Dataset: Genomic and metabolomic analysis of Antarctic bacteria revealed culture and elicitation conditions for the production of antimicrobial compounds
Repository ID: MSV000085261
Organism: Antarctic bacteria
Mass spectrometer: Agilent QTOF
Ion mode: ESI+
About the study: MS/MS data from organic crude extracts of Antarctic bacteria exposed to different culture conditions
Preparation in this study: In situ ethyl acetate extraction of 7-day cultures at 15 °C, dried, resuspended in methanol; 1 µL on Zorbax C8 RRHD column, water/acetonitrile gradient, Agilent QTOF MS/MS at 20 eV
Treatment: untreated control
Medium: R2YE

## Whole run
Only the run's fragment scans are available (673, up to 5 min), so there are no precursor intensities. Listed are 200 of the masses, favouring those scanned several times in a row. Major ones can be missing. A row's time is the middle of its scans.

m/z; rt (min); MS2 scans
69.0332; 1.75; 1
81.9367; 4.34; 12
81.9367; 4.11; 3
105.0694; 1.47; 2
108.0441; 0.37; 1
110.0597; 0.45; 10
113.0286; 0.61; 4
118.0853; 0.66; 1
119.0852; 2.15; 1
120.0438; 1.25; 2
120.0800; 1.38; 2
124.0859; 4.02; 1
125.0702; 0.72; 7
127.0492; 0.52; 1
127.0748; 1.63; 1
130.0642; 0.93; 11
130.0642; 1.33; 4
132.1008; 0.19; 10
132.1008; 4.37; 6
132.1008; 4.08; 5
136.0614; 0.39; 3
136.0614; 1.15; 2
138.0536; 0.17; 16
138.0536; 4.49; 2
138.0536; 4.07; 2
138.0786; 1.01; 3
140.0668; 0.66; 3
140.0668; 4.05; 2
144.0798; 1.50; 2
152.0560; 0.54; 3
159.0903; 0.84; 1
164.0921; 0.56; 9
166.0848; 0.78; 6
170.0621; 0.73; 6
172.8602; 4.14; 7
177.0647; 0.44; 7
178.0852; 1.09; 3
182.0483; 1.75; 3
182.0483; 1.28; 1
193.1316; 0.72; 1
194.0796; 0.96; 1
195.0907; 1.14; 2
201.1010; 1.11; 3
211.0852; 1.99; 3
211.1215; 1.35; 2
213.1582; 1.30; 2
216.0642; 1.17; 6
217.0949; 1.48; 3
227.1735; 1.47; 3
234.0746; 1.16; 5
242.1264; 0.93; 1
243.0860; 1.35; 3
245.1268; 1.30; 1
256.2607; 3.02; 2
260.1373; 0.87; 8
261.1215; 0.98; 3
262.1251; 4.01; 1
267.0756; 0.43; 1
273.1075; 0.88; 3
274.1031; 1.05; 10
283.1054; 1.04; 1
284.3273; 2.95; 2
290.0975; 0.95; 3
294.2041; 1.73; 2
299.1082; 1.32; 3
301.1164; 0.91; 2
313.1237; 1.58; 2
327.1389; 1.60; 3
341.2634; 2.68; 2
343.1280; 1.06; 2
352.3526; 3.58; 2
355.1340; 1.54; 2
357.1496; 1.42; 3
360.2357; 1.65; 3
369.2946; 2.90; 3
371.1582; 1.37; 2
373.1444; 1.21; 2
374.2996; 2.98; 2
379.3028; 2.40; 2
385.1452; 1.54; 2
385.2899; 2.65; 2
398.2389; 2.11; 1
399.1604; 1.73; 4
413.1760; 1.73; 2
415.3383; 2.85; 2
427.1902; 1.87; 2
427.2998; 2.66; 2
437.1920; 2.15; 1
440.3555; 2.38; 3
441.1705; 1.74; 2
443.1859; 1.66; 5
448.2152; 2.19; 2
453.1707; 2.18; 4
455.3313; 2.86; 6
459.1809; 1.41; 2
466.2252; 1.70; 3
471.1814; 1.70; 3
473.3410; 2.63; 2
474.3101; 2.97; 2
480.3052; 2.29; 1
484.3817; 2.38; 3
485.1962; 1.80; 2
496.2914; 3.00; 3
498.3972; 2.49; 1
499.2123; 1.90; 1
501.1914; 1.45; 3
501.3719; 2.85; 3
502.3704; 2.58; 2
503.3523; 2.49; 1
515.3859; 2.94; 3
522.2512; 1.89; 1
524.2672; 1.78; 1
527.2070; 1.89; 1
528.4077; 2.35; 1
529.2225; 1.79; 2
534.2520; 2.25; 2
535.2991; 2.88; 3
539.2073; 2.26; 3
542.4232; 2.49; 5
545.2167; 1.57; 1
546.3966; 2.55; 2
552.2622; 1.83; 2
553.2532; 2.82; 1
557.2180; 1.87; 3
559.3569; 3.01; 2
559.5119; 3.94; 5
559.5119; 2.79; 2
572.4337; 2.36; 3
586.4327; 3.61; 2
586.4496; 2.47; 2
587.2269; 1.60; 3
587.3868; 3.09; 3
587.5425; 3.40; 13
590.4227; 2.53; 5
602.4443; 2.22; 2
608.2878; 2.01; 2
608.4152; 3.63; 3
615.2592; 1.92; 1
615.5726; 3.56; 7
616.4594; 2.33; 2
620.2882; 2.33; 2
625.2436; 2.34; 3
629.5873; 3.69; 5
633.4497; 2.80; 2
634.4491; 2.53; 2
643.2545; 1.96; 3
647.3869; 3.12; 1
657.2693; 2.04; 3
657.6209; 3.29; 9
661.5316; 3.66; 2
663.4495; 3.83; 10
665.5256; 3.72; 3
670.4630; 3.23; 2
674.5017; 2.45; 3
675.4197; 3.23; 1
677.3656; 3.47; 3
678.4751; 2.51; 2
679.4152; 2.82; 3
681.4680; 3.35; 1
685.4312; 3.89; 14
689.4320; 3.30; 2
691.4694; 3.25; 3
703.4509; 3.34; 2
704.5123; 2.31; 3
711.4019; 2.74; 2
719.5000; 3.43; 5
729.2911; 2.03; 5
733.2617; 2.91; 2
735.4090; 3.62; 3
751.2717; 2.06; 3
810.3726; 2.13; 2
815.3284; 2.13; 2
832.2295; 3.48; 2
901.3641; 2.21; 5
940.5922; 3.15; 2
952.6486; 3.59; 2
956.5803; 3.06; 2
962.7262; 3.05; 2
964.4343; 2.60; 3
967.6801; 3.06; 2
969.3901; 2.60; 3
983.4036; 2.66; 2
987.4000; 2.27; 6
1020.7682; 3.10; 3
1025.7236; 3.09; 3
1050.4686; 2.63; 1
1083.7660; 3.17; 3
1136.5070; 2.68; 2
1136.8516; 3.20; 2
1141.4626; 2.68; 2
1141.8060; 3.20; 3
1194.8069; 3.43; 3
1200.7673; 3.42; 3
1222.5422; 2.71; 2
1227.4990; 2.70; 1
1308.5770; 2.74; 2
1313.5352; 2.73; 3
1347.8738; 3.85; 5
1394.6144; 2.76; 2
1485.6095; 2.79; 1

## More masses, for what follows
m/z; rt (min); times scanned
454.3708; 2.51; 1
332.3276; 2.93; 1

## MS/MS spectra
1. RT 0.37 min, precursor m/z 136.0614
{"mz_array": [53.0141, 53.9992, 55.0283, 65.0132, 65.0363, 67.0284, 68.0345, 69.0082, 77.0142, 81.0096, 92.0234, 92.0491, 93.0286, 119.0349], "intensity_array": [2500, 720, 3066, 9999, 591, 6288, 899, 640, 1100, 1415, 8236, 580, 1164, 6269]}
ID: Tentative: Adenine (C5H5N5, [M+H]+), Nc1nc[nH]c2ncnc1-2, or a close isomer. (Organoheterocyclic compounds > Imidazopyrimidines).
Peak assignments:
m/z 53.0141 C2HN2+ (loss of C3H5N3)
m/z 55.0283 C2H3N2+ (loss of C3H3N3)
m/z 65.0132 C3HN2+ (loss of C2H5N3)
m/z 67.0284 C3H3N2+ (loss of C2H3N3)
m/z 77.0142 C4HN2+ (loss of CH5N3)
m/z 92.0234 C4H2N3+ (loss of CH4N2)
m/z 119.0349 C5H3N4+ (loss of NH3)

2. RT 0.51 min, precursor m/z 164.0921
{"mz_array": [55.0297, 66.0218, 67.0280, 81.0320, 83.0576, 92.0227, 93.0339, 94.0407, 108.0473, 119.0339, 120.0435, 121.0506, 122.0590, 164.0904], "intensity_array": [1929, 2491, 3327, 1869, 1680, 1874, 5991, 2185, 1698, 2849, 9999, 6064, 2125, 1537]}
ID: C7H9N5, seen as [M+H]+; assigned to 6-dimethylaminopurine, CN(C)c1ncnc2nc[nH]c12. Estimated probability 0.90.
Peak assignments:
m/z 55.0297 C2H3N2+
m/z 67.0280 C3H3N2+ (loss of C4H7N3)
m/z 92.0227 C4H2N3+ (loss of C3H8N2)
m/z 94.0407 C4H4N3+ (loss of C3H6N2)
m/z 119.0339 C5H3N4+ (loss of C2H7N)
m/z 121.0506 C5H5N4+ (loss of C2H5N)
Structure candidates for C7H9N5 [M+H]+, most likely first:
6-dimethylaminopurine, CN(C)c1ncnc2nc[nH]c12: 0.90
not listed: 0.10

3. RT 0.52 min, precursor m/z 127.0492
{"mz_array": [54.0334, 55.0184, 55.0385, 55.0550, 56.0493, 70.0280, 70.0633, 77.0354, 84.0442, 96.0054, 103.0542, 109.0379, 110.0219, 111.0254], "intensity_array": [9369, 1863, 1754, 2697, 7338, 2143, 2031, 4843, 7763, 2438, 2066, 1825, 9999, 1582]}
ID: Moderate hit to Thymine, c1(O)nc(O)ncc1C; C5H6N2O2 as [M+H]+. The formula is firmer than the structure. (Organoheterocyclic compounds > Diazines).
Peak assignments:
m/z 54.0334 C3H4N+ (loss of C2H3NO2)
m/z 56.0493 C3H6N+ (loss of C2HNO2)
m/z 84.0442 C4H6NO+ (loss of HNCO)
m/z 109.0379 C5H5N2O+ (loss of H2O)
m/z 110.0219 C5H4NO2+ (loss of NH3)

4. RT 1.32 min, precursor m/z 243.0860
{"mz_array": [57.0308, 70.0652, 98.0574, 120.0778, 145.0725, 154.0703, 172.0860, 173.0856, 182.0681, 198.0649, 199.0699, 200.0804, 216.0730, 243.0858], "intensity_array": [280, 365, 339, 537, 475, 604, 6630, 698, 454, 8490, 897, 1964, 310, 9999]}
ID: Tentative: lumichrome (C12H10N4O2, [M+H]+), Cc1cc2nc3[nH]c(=O)[nH]c(=O)c3nc2cc1C, or a close isomer. Class: Organoheterocyclic compounds / Pteridines and derivatives.
Peak assignments:
m/z 172.0860 C10H10N3+ (loss of C2HNO2)
m/z 198.0649 C11H8N3O+ (loss of CH3NO)
m/z 200.0804 C11H10N3O+ (loss of HNCO)
m/z 243.0858 C12H11N4O2+ precursor

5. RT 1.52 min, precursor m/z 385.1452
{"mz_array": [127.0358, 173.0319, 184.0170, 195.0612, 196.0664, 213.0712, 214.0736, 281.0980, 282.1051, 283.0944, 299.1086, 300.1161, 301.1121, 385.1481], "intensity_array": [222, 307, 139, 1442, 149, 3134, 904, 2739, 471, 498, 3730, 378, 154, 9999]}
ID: [M+Na]+ of C16H26O9, probably CC(O)CC(=O)OC(C)CC(=O)OC(C)CC(=O)OC(C)CC(=O)O. Estimated probability 0.77. Likely class: Carboxylic acids and derivatives.
Peak assignments:
m/z 127.0358 C4H8NaO3+
m/z 195.0612 C8H12NaO4+
m/z 213.0712 C8H14NaO5+
m/z 281.0980 C12H18NaO6+
m/z 385.1481 C16H26NaO9+ precursor
Structure candidates for C16H26O9 [M+Na]+, most likely first:
CC(O)CC(=O)OC(C)CC(=O)OC(C)CC(=O)OC(C)CC(=O)O: 0.77
not listed: 0.23

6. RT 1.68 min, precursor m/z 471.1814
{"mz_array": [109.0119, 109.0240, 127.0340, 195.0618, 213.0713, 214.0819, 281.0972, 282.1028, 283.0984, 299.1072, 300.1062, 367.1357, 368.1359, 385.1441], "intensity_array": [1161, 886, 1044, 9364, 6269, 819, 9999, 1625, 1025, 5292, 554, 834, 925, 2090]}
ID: [M+Na]+ of C20H32O11, probably CC(O)CC(=O)OC(C)CC(=O)OC(C)CC(=O)OC(C)CC(=O)OC(C)CC(=O)O. Estimated probability 0.76. Likely class: Carboxylic acids and derivatives.
Peak assignments:
m/z 109.0119 C2H5O5+
m/z 109.0240 C4H6NaO2+
m/z 195.0618 C8H12NaO4+
m/z 281.0972 C12H18NaO6+
m/z 283.0984 C17H15O4+
m/z 299.1072 C12H20NaO7+
Structure candidates for C20H32O11 [M+Na]+, most likely first:
CC(O)CC(=O)OC(C)CC(=O)OC(C)CC(=O)OC(C)CC(=O)OC(C)CC(=O)O: 0.76
not listed: 0.24

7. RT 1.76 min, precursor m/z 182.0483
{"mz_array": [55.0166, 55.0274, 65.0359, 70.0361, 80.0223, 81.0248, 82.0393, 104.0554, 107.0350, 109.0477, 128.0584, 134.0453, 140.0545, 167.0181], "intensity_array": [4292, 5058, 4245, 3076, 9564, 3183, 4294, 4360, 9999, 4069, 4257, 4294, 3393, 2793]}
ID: [M+H]+ of C6H7N5S; best candidate, uncertain: 6-Methylthioguanine, CSc1nc(N)nc2[nH]cnc12. Much of the strong signal is not assigned to this ion.

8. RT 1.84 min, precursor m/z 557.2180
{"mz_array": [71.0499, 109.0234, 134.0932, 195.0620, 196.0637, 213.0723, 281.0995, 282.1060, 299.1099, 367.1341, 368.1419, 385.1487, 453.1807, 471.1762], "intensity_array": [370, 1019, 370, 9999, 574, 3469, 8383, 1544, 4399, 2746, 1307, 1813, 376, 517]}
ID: [M+Na]+ of C24H38O13, probably CC(O)CC(=O)OC(C)CC(=O)OC(C)CC(=O)OC(C)CC(=O)OC(C)CC(=O)OC(C)CC(=O)O. Estimated probability 0.77. Likely class: Carboxylic acids and derivatives.
Peak assignments:
m/z 195.0620 C8H12NaO4+
m/z 213.0723 C8H14NaO5+
Structure candidates for C24H38O13 [M+Na]+, most likely first:
CC(O)CC(=O)OC(C)CC(=O)OC(C)CC(=O)OC(C)CC(=O)OC(C)CC(=O)OC(C)CC(=O)O: 0.77
not listed: 0.23

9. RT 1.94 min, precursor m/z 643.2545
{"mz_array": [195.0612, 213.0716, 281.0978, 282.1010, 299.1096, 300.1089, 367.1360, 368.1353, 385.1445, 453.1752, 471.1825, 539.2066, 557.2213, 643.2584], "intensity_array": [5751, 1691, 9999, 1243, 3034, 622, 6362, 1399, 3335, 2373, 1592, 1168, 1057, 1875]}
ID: [M+Na]+ of C28H44O15, probably CC(O)CC(=O)OC(C)CC(=O)OC(C)CC(=O)OC(C)CC(=O)OC(C)CC(=O)OC(C)CC(=O)OC(C)CC(=O)O. Estimated probability 0.80. Likely class: Carboxylic acids and derivatives.
Peak assignments:
m/z 195.0612 C8H12NaO4+
m/z 213.0716 C8H14NaO5+
m/z 643.2584 C28H44NaO15+ precursor
Structure candidates for C28H44O15 [M+Na]+, most likely first:
CC(O)CC(=O)OC(C)CC(=O)OC(C)CC(=O)OC(C)CC(=O)OC(C)CC(=O)OC(C)CC(=O)OC(C)CC(=O)O: 0.80
not listed: 0.20

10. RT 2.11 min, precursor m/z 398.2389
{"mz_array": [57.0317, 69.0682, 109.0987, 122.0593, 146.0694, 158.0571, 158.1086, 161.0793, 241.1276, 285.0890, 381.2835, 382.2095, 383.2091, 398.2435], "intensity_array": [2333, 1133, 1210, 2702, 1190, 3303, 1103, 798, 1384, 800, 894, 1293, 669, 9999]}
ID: [M+Na]+ of C21H33N3O3; best candidate, uncertain: CC(C)(C)C(=O)Nc1cc(NC(=O)C(C)(C)C)cc(NC(=O)C(C)(C)C)c1. Another ion of the same compound would help confirm this. Estimated probability 0.62.
Peak assignments:
m/z 69.0682 C5H9+
m/z 122.0593 C7H8NO+
m/z 382.2095 C20H29N3NaO3+ (loss of CH4)
m/z 398.2435 C21H33N3NaO3+ precursor

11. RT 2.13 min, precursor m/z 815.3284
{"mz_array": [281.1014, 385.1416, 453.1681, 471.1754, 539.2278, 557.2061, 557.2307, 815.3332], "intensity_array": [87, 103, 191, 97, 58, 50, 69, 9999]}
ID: [M+Na]+ of C36H56O19, probably CC(O)CC(=O)OC(C)CC(=O)OC(C)CC(=O)OC(C)CC(=O)OC(C)CC(=O)OC(C)CC(=O)OC(C)CC(=O)OC(C)CC(=O)OC(C)CC(=O)O. Estimated probability 0.73. Likely class: Carboxylic acids and derivatives. This scan alone may not settle the call.
Peak assignments:
m/z 453.1681 C20H30NaO10+
m/z 815.3332 C36H56NaO19+ precursor
Structure candidates for C36H56O19 [M+Na]+, most likely first:
CC(O)CC(=O)OC(C)CC(=O)OC(C)CC(=O)OC(C)CC(=O)OC(C)CC(=O)OC(C)CC(=O)OC(C)CC(=O)OC(C)CC(=O)OC(C)CC(=O)O: 0.73
not listed: 0.27

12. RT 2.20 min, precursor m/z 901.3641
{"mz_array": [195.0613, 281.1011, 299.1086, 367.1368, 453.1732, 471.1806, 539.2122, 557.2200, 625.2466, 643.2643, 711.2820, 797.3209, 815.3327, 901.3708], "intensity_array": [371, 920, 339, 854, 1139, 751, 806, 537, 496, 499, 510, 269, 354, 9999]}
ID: [M+Na]+ of C40H62O21, probably CC(O)CC(=O)OC(C)CC(=O)OC(C)CC(=O)OC(C)CC(=O)OC(C)CC(=O)OC(C)CC(=O)OC(C)CC(=O)OC(C)CC(=O)OC(C)CC(=O)OC(C)CC(=O)O. Estimated probability 0.75. Likely class: Carboxylic acids and derivatives.
Peak assignments:
m/z 195.0613 C8H12NaO4+
m/z 901.3708 C40H62NaO21+ precursor
Structure candidates for C40H62O21 [M+Na]+, most likely first:
CC(O)CC(=O)OC(C)CC(=O)OC(C)CC(=O)OC(C)CC(=O)OC(C)CC(=O)OC(C)CC(=O)OC(C)CC(=O)OC(C)CC(=O)OC(C)CC(=O)OC(C)CC(=O)O: 0.75
not listed: 0.25

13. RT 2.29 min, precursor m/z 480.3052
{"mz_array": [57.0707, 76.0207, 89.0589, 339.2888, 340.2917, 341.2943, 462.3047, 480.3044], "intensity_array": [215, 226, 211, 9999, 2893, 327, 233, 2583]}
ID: Lipid: LPE 18:1 (C23H46NO7P, [M+H]+).
Peak assignments:
m/z 339.2888 C21H39O3+
m/z 480.3044 C23H47NO7P+ precursor

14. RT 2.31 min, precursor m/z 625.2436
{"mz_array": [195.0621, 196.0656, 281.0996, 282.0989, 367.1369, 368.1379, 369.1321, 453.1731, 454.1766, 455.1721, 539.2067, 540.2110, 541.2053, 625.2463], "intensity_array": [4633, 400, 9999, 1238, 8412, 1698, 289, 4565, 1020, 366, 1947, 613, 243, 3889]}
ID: [M+Na]+ of C28H42O14; best candidate, uncertain: CC1CC(=O)OC(C)CC(=O)OC(C)CC(=O)OC(C)CC(=O)OC(C)CC(=O)OC(C)CC(=O)OC(C)CC(=O)O1. Estimated probability 0.59. Likely class: Carboxylic acids and derivatives.
Peak assignments:
m/z 195.0621 C8H12NaO4+
m/z 625.2463 C28H42NaO14+ precursor
Structure candidates for C28H42O14 [M+Na]+, most likely first:
CC1CC(=O)OC(C)CC(=O)OC(C)CC(=O)OC(C)CC(=O)OC(C)CC(=O)OC(C)CC(=O)OC(C)CC(=O)O1: 0.59
CCC1OC(=O)C(CC)OC(=O)C(CC)OC(=O)C(CC)OC(=O)C(CC)OC(=O)C(CC)OC(=O)C(CC)OC1=O: 0.06
not listed: 0.35

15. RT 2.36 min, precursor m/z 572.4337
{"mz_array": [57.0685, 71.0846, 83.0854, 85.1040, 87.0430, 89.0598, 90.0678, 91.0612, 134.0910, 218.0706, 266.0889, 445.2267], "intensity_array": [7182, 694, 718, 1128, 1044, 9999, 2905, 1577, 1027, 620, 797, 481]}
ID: Tentatively CCCCCCCCCCOCCOCCOCCOCCOCCOCCOCCOCCOCCO or a related isomer (C28H58O10, [M+NH4]+). Estimated probability 0.54. Likely class: Organooxygen compounds.
Peak assignments:
m/z 57.0685 C4H9+
m/z 71.0846 C5H11+
m/z 83.0854 C6H11+
m/z 87.0430 C4H7O2+
m/z 89.0598 C4H9O2+

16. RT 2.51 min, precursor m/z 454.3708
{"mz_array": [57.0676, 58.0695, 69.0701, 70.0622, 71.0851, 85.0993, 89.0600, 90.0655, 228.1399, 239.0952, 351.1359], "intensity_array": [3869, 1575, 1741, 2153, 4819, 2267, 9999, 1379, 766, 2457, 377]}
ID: Tentatively CCCCCCCCCCCOCCOCCOCCOCCOCCOCCO or a related isomer (C23H48O7, [M+NH4]+). Estimated probability 0.51. Likely class: Organooxygen compounds.
Peak assignments:
m/z 69.0701 C5H9+
m/z 71.0851 C5H11+
m/z 85.0993 C6H13+
m/z 89.0600 C4H9O2+

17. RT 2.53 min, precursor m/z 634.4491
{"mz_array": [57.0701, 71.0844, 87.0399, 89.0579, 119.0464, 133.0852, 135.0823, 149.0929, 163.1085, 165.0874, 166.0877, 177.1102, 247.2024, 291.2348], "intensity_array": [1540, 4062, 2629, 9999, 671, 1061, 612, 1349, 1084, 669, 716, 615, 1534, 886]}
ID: [M+NH4]+ of C33H60O10; best candidate, uncertain: Nonoxynol-9, CCCCCCCCCc1ccc(OCCOCCOCCOCCOCCOCCOCCOCCOCCO)cc1. Estimated probability 0.58. Likely class: Phenol ethers.
Peak assignments:
m/z 57.0701 C4H9+
m/z 71.0844 C5H11+
m/z 89.0579 C4H9O2+
m/z 133.0852 C6H13O3+
m/z 177.1102 C8H17O4+
m/z 247.2024 C17H27O+
Structure candidates for C33H60O10 [M+NH4]+, most likely first:
Nonoxynol-9, CCCCCCCCCc1ccc(OCCOCCOCCOCCOCCOCCOCCOCCOCCO)cc1: 0.58
not listed: 0.42

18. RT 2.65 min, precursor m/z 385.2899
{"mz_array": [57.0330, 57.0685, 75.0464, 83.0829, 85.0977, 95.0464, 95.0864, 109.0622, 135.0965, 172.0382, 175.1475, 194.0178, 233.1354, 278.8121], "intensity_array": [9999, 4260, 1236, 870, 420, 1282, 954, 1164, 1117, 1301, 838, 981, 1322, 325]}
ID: Likely 3,6,9,12-Tetraoxatetracosan-1-ol, CCCCCCCCCCCCOCCOCCOCCOCCO or a close isomer (C20H42O5, [M+Na]+). Estimated probability 0.72. Likely class: Organooxygen compounds. Another ion of the same compound would help confirm this.
Peak assignments:
m/z 57.0330 C3H5O+
m/z 57.0685 C4H9+
m/z 95.0464 C4H8NaO+
m/z 95.0864 C7H11+
m/z 109.0622 C5H10NaO+
m/z 175.1475 C13H19+

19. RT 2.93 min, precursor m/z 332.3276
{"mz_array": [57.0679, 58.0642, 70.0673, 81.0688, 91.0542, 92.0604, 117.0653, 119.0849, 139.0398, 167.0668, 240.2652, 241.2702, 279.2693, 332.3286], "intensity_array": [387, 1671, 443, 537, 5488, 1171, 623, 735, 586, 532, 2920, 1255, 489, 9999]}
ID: [M]+ of C23H42N: Benzyl-dimethyl-tetradecylammonium, CCCCCCCCCCCCCC[N+](C)(C)Cc1ccccc1, or an isomer much like it. Estimated probability 0.91. Likely class: Benzene and substituted derivatives.
Peak assignments:
m/z 58.0642 C3H8N+
m/z 81.0688 C6H9+
m/z 91.0542 C7H7+
m/z 119.0849 C9H11+
m/z 332.3286 C23H42N+ precursor

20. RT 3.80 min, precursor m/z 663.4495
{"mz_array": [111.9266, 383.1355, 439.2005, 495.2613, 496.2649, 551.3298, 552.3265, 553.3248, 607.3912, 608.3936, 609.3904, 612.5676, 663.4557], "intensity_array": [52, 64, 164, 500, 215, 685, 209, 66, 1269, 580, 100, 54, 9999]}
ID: Tris(2,4-di-tert-butylphenyl)phosphate, C42H63O4P, [M+H]+, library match (level 2). SMILES CC(C)(C)c1cc(C(C)(C)C)ccc1OP(=O)(Oc1ccc(C(C)(C)C)cc1C(C)(C)C)Oc1ccc(C(C)(C)C)cc1C(C)(C)C Isomers are not excluded. Belongs to Organic acids and derivatives > Organic phosphoric acids and derivatives.
Peak assignments:
m/z 439.2005 C26H32O4P+
m/z 551.3298 C34H48O4P+
m/z 607.3912 C38H56O4P+ (loss of C4H8)
m/z 663.4557 C42H64O4P+ precursor

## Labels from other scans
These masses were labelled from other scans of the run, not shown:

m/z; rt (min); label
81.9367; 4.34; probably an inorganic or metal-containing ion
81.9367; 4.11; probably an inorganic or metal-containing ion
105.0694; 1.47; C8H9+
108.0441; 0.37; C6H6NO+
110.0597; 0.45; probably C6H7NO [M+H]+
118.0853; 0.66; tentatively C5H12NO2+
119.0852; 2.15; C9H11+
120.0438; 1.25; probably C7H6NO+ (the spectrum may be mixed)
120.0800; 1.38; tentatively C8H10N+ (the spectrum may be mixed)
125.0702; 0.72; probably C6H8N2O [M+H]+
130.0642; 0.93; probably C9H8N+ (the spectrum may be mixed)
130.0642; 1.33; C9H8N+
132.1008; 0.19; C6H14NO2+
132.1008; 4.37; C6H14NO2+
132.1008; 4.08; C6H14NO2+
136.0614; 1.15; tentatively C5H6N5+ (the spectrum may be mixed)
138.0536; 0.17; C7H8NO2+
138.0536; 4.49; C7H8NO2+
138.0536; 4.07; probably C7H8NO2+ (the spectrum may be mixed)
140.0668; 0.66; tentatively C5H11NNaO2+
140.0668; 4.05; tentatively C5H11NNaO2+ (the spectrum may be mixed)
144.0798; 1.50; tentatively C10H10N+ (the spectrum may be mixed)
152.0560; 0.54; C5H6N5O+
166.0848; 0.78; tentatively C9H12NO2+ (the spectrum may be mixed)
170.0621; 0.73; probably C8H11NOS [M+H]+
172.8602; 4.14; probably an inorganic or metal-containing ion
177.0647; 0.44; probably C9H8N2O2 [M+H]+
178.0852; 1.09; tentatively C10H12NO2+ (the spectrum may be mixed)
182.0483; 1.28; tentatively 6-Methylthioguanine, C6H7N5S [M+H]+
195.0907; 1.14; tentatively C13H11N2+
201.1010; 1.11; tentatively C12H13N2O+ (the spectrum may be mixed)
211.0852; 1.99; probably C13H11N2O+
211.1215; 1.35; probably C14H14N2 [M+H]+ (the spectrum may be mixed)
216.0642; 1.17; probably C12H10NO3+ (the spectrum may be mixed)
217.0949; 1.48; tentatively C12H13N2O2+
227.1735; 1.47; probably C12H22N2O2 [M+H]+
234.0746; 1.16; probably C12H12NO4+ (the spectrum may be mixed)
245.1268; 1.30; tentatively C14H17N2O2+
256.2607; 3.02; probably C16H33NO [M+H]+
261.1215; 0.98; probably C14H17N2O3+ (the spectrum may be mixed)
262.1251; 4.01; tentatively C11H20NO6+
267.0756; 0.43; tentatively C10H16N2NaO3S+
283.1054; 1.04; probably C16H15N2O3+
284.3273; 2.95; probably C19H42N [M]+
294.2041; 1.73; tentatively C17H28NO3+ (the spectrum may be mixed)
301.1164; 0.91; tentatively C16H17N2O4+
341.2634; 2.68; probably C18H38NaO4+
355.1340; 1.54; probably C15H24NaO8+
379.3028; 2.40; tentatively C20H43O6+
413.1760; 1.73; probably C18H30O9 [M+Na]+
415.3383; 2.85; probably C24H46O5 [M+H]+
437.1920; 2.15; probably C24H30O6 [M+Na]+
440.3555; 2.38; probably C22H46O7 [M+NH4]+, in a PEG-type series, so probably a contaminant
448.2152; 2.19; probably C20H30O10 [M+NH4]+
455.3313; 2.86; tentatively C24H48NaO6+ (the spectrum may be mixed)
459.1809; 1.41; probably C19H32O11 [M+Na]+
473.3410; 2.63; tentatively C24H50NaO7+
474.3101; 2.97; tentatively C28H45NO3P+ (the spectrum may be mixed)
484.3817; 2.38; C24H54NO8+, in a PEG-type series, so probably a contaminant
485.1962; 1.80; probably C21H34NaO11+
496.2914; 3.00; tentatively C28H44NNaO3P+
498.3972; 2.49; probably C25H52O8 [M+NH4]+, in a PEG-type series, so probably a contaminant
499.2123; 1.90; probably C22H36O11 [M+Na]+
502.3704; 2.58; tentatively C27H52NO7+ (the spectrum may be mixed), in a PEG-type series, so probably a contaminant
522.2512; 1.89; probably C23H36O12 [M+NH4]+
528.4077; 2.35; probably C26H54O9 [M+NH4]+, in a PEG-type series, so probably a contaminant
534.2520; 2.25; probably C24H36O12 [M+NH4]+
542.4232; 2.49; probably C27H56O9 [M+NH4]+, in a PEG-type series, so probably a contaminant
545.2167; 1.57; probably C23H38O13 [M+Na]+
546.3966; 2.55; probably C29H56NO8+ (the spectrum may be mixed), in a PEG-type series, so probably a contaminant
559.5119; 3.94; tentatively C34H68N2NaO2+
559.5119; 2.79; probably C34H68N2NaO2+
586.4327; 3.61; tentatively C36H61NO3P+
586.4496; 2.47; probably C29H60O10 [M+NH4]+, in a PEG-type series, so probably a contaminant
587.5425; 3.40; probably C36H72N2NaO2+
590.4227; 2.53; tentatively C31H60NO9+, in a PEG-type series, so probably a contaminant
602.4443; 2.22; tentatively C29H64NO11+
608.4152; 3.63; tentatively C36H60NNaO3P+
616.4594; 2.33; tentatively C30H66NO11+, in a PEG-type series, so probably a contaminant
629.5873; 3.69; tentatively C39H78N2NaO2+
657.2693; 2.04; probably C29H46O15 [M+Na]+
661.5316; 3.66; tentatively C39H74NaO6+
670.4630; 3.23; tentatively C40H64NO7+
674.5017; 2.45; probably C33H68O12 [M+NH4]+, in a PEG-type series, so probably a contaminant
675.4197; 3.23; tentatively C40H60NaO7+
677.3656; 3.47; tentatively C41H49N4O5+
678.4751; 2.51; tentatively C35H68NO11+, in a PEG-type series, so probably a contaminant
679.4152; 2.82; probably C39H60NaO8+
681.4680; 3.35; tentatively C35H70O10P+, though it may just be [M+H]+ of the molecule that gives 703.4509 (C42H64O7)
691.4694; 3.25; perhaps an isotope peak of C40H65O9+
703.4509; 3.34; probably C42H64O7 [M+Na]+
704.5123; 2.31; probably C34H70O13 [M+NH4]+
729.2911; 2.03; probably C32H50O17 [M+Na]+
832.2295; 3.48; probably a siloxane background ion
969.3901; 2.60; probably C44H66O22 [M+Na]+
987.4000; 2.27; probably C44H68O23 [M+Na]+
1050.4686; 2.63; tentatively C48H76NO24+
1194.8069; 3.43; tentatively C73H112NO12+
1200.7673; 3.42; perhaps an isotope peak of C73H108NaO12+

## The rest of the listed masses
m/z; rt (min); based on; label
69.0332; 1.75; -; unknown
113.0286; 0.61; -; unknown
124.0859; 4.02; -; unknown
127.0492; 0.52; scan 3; tentatively Thymine or an isomer, C5H6N2O2 [M+H]+
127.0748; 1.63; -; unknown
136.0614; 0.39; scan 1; tentatively Adenine or an isomer, C5H5N5 [M+H]+
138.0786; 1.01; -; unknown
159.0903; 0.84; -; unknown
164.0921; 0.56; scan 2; 6-dimethylaminopurine, C7H9N5 [M+H]+
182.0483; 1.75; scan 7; tentatively 6-Methylthioguanine, C6H7N5S [M+H]+ (the spectrum may be mixed)
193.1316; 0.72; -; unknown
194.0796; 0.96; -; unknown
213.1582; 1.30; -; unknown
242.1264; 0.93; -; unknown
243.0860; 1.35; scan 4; tentatively lumichrome or an isomer, C12H10N4O2 [M+H]+
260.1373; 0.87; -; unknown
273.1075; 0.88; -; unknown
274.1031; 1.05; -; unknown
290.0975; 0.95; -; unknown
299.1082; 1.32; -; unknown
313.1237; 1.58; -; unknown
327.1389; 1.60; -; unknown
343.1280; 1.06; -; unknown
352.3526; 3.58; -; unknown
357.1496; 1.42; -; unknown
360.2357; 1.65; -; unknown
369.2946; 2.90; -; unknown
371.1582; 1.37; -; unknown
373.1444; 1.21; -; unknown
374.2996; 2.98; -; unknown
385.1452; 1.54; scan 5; likely CC(O)CC(=O)OC(C)CC(=O)OC(C)CC(=O)OC(C)CC(=O)O, C16H26O9 [M+Na]+
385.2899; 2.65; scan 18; likely 3,6,9,12-Tetraoxatetracosan-1-ol or an isomer, C20H42O5 [M+Na]+, usually a lab contaminant
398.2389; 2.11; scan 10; tentatively CC(C)(C)C(=O)Nc1cc(NC(=O)C(C)(C)C)cc(NC(=O)C(C)(C)C)c1, C21H33N3O3 [M+Na]+, usually a lab contaminant
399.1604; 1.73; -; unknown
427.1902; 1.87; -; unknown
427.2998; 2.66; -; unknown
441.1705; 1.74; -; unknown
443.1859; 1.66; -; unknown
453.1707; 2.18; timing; probably [M+Na]+ of the molecule that gives 448.2152 (C20H30O10)
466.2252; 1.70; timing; probably [M+NH4]+ of the molecule that gives 471.1814 (C20H32O11)
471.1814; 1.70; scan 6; likely CC(O)CC(=O)OC(C)CC(=O)OC(C)CC(=O)OC(C)CC(=O)OC(C)CC(=O)O, C20H32O11 [M+Na]+
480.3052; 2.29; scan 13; LPE 18:1, C23H46NO7P [M+H]+
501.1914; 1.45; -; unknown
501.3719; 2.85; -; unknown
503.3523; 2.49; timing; probably [M+Na]+ of the molecule that gives 498.3972 (C25H52O8), in a PEG-type series, so probably a contaminant
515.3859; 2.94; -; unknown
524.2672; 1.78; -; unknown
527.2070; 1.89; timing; probably [M+Na]+ of the molecule that gives 522.2512 (C23H36O12)
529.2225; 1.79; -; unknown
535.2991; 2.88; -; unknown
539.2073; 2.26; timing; probably [M+Na]+ of the molecule that gives 534.2520 (C24H36O12)
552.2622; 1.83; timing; probably [M+NH4]+ of the molecule that gives 557.2180 (C24H38O13), usually a lab contaminant
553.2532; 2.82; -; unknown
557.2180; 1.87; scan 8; likely CC(O)CC(=O)OC(C)CC(=O)OC(C)CC(=O)OC(C)CC(=O)OC(C)CC(=O)OC(C)CC(=O)O, C24H38O13 [M+Na]+, usually a lab contaminant
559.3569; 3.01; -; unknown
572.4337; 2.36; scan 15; tentatively CCCCCCCCCCOCCOCCOCCOCCOCCOCCOCCOCCOCCO or an isomer, C28H58O10 [M+NH4]+, usually a lab contaminant
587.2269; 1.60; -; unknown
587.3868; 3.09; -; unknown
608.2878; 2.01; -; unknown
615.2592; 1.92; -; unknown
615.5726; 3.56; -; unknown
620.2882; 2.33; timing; probably [M+NH4]+ of the molecule that gives 625.2436 (C28H42O14), usually a lab contaminant
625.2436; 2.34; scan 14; tentatively CC1CC(=O)OC(C)CC(=O)OC(C)CC(=O)OC(C)CC(=O)OC(C)CC(=O)OC(C)CC(=O)OC(C)CC(=O)O1, C28H42O14 [M+Na]+, usually a lab contaminant
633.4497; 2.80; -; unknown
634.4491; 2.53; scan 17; tentatively Nonoxynol-9, C33H60O10 [M+NH4]+, usually a lab contaminant
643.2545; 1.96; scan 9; likely CC(O)CC(=O)OC(C)CC(=O)OC(C)CC(=O)OC(C)CC(=O)OC(C)CC(=O)OC(C)CC(=O)OC(C)CC(=O)O, C28H44O15 [M+Na]+, usually a lab contaminant
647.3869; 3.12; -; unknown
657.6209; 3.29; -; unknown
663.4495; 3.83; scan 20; putatively Tris(2,4-di-tert-butylphenyl)phosphate, C42H63O4P [M+H]+, usually a lab contaminant
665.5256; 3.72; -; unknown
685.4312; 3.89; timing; probably [M+Na]+ of the molecule that gives 663.4495 (putatively Tris(2,4-di-tert-butylphenyl)phosphate), usually a lab contaminant
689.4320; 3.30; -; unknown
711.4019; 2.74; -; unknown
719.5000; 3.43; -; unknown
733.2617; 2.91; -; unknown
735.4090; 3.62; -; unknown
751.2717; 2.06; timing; probably [M+2Na-H]+ of the molecule that gives 729.2911 (C32H50O17)
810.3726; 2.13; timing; probably [M+NH4]+ of the molecule that gives 815.3284 (C36H56O19), usually a lab contaminant
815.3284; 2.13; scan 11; likely CC(O)CC(=O)OC(C)CC(=O)OC(C)CC(=O)OC(C)CC(=O)OC(C)CC(=O)OC(C)CC(=O)OC(C)CC(=O)OC(C)CC(=O)OC(C)CC(=O)O, C36H56O19 [M+Na]+, usually a lab contaminant
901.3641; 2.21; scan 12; likely CC(O)CC(=O)OC(C)CC(=O)OC(C)CC(=O)OC(C)CC(=O)OC(C)CC(=O)OC(C)CC(=O)OC(C)CC(=O)OC(C)CC(=O)OC(C)CC(=O)OC(C)CC(=O)O, C40H62O21 [M+Na]+
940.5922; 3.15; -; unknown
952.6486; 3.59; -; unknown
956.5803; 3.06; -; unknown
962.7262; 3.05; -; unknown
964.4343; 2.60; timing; probably [M+NH4]+ of the molecule that gives 969.3901 (C44H66O22)
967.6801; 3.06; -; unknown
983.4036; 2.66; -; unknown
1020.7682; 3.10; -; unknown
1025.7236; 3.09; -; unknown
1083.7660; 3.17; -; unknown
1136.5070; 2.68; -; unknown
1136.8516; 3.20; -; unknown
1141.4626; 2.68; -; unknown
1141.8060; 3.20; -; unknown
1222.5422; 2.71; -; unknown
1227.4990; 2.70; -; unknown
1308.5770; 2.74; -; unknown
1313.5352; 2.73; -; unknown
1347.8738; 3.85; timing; probably [2M+Na]+ of the molecule that gives 663.4495 (putatively Tris(2,4-di-tert-butylphenyl)phosphate), usually a lab contaminant
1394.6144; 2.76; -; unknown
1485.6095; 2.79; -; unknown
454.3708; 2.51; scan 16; tentatively CCCCCCCCCCCOCCOCCOCCOCCOCCOCCO or an isomer, C23H48O7 [M+NH4]+, usually a lab contaminant
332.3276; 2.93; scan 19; Benzyl-dimethyl-tetradecylammonium or an isomer, C23H42N [M]+, usually a lab contaminant

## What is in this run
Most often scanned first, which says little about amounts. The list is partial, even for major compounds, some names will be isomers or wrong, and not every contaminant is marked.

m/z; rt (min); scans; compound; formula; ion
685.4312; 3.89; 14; putatively Tris(2,4-di-tert-butylphenyl)phosphate, usually a lab contaminant; C42H63O4P; probably [M+Na]+
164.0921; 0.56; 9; 6-dimethylaminopurine; C7H9N5; [M+H]+
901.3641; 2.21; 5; likely CC(O)CC(=O)OC(C)CC(=O)OC(C)CC(=O)OC(C)CC(=O)OC(C)CC(=O)OC(C)CC(=O)OC(C)CC(=O)OC(C)CC(=O)OC(C)CC(=O)OC(C)CC(=O)O; C40H62O21; [M+Na]+
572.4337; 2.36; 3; tentatively CCCCCCCCCCOCCOCCOCCOCCOCCOCCOCCOCCOCCO or an isomer, usually a lab contaminant; C28H58O10; [M+NH4]+
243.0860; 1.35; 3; tentatively lumichrome or an isomer; C12H10N4O2; [M+H]+
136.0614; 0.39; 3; tentatively Adenine or an isomer; C5H5N5; [M+H]+
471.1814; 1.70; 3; likely CC(O)CC(=O)OC(C)CC(=O)OC(C)CC(=O)OC(C)CC(=O)OC(C)CC(=O)O; C20H32O11; [M+Na]+
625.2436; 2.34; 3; tentatively CC1CC(=O)OC(C)CC(=O)OC(C)CC(=O)OC(C)CC(=O)OC(C)CC(=O)OC(C)CC(=O)OC(C)CC(=O)O1, usually a lab contaminant; C28H42O14; [M+Na]+
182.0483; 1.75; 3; tentatively 6-Methylthioguanine (the spectrum may be mixed); C6H7N5S; [M+H]+
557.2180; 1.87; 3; likely CC(O)CC(=O)OC(C)CC(=O)OC(C)CC(=O)OC(C)CC(=O)OC(C)CC(=O)OC(C)CC(=O)O, usually a lab contaminant; C24H38O13; [M+Na]+
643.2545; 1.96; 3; likely CC(O)CC(=O)OC(C)CC(=O)OC(C)CC(=O)OC(C)CC(=O)OC(C)CC(=O)OC(C)CC(=O)OC(C)CC(=O)O, usually a lab contaminant; C28H44O15; [M+Na]+
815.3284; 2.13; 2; likely CC(O)CC(=O)OC(C)CC(=O)OC(C)CC(=O)OC(C)CC(=O)OC(C)CC(=O)OC(C)CC(=O)OC(C)CC(=O)OC(C)CC(=O)OC(C)CC(=O)O, usually a lab contaminant; C36H56O19; [M+Na]+
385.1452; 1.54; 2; likely CC(O)CC(=O)OC(C)CC(=O)OC(C)CC(=O)OC(C)CC(=O)O; C16H26O9; [M+Na]+
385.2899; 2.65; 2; likely 3,6,9,12-Tetraoxatetracosan-1-ol or an isomer, usually a lab contaminant; C20H42O5; [M+Na]+
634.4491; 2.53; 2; tentatively Nonoxynol-9, usually a lab contaminant; C33H60O10; [M+NH4]+
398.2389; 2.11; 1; tentatively CC(C)(C)C(=O)Nc1cc(NC(=O)C(C)(C)C)cc(NC(=O)C(C)(C)C)c1, usually a lab contaminant; C21H33N3O3; [M+Na]+
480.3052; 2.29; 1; LPE 18:1; C23H46NO7P; [M+H]+
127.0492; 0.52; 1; tentatively Thymine or an isomer; C5H6N2O2; [M+H]+
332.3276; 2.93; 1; Benzyl-dimethyl-tetradecylammonium or an isomer, usually a lab contaminant; C23H42N; [M]+
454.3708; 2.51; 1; tentatively CCCCCCCCCCCOCCOCCOCCOCCOCCOCCO or an isomer, usually a lab contaminant; C23H48O7; [M+NH4]+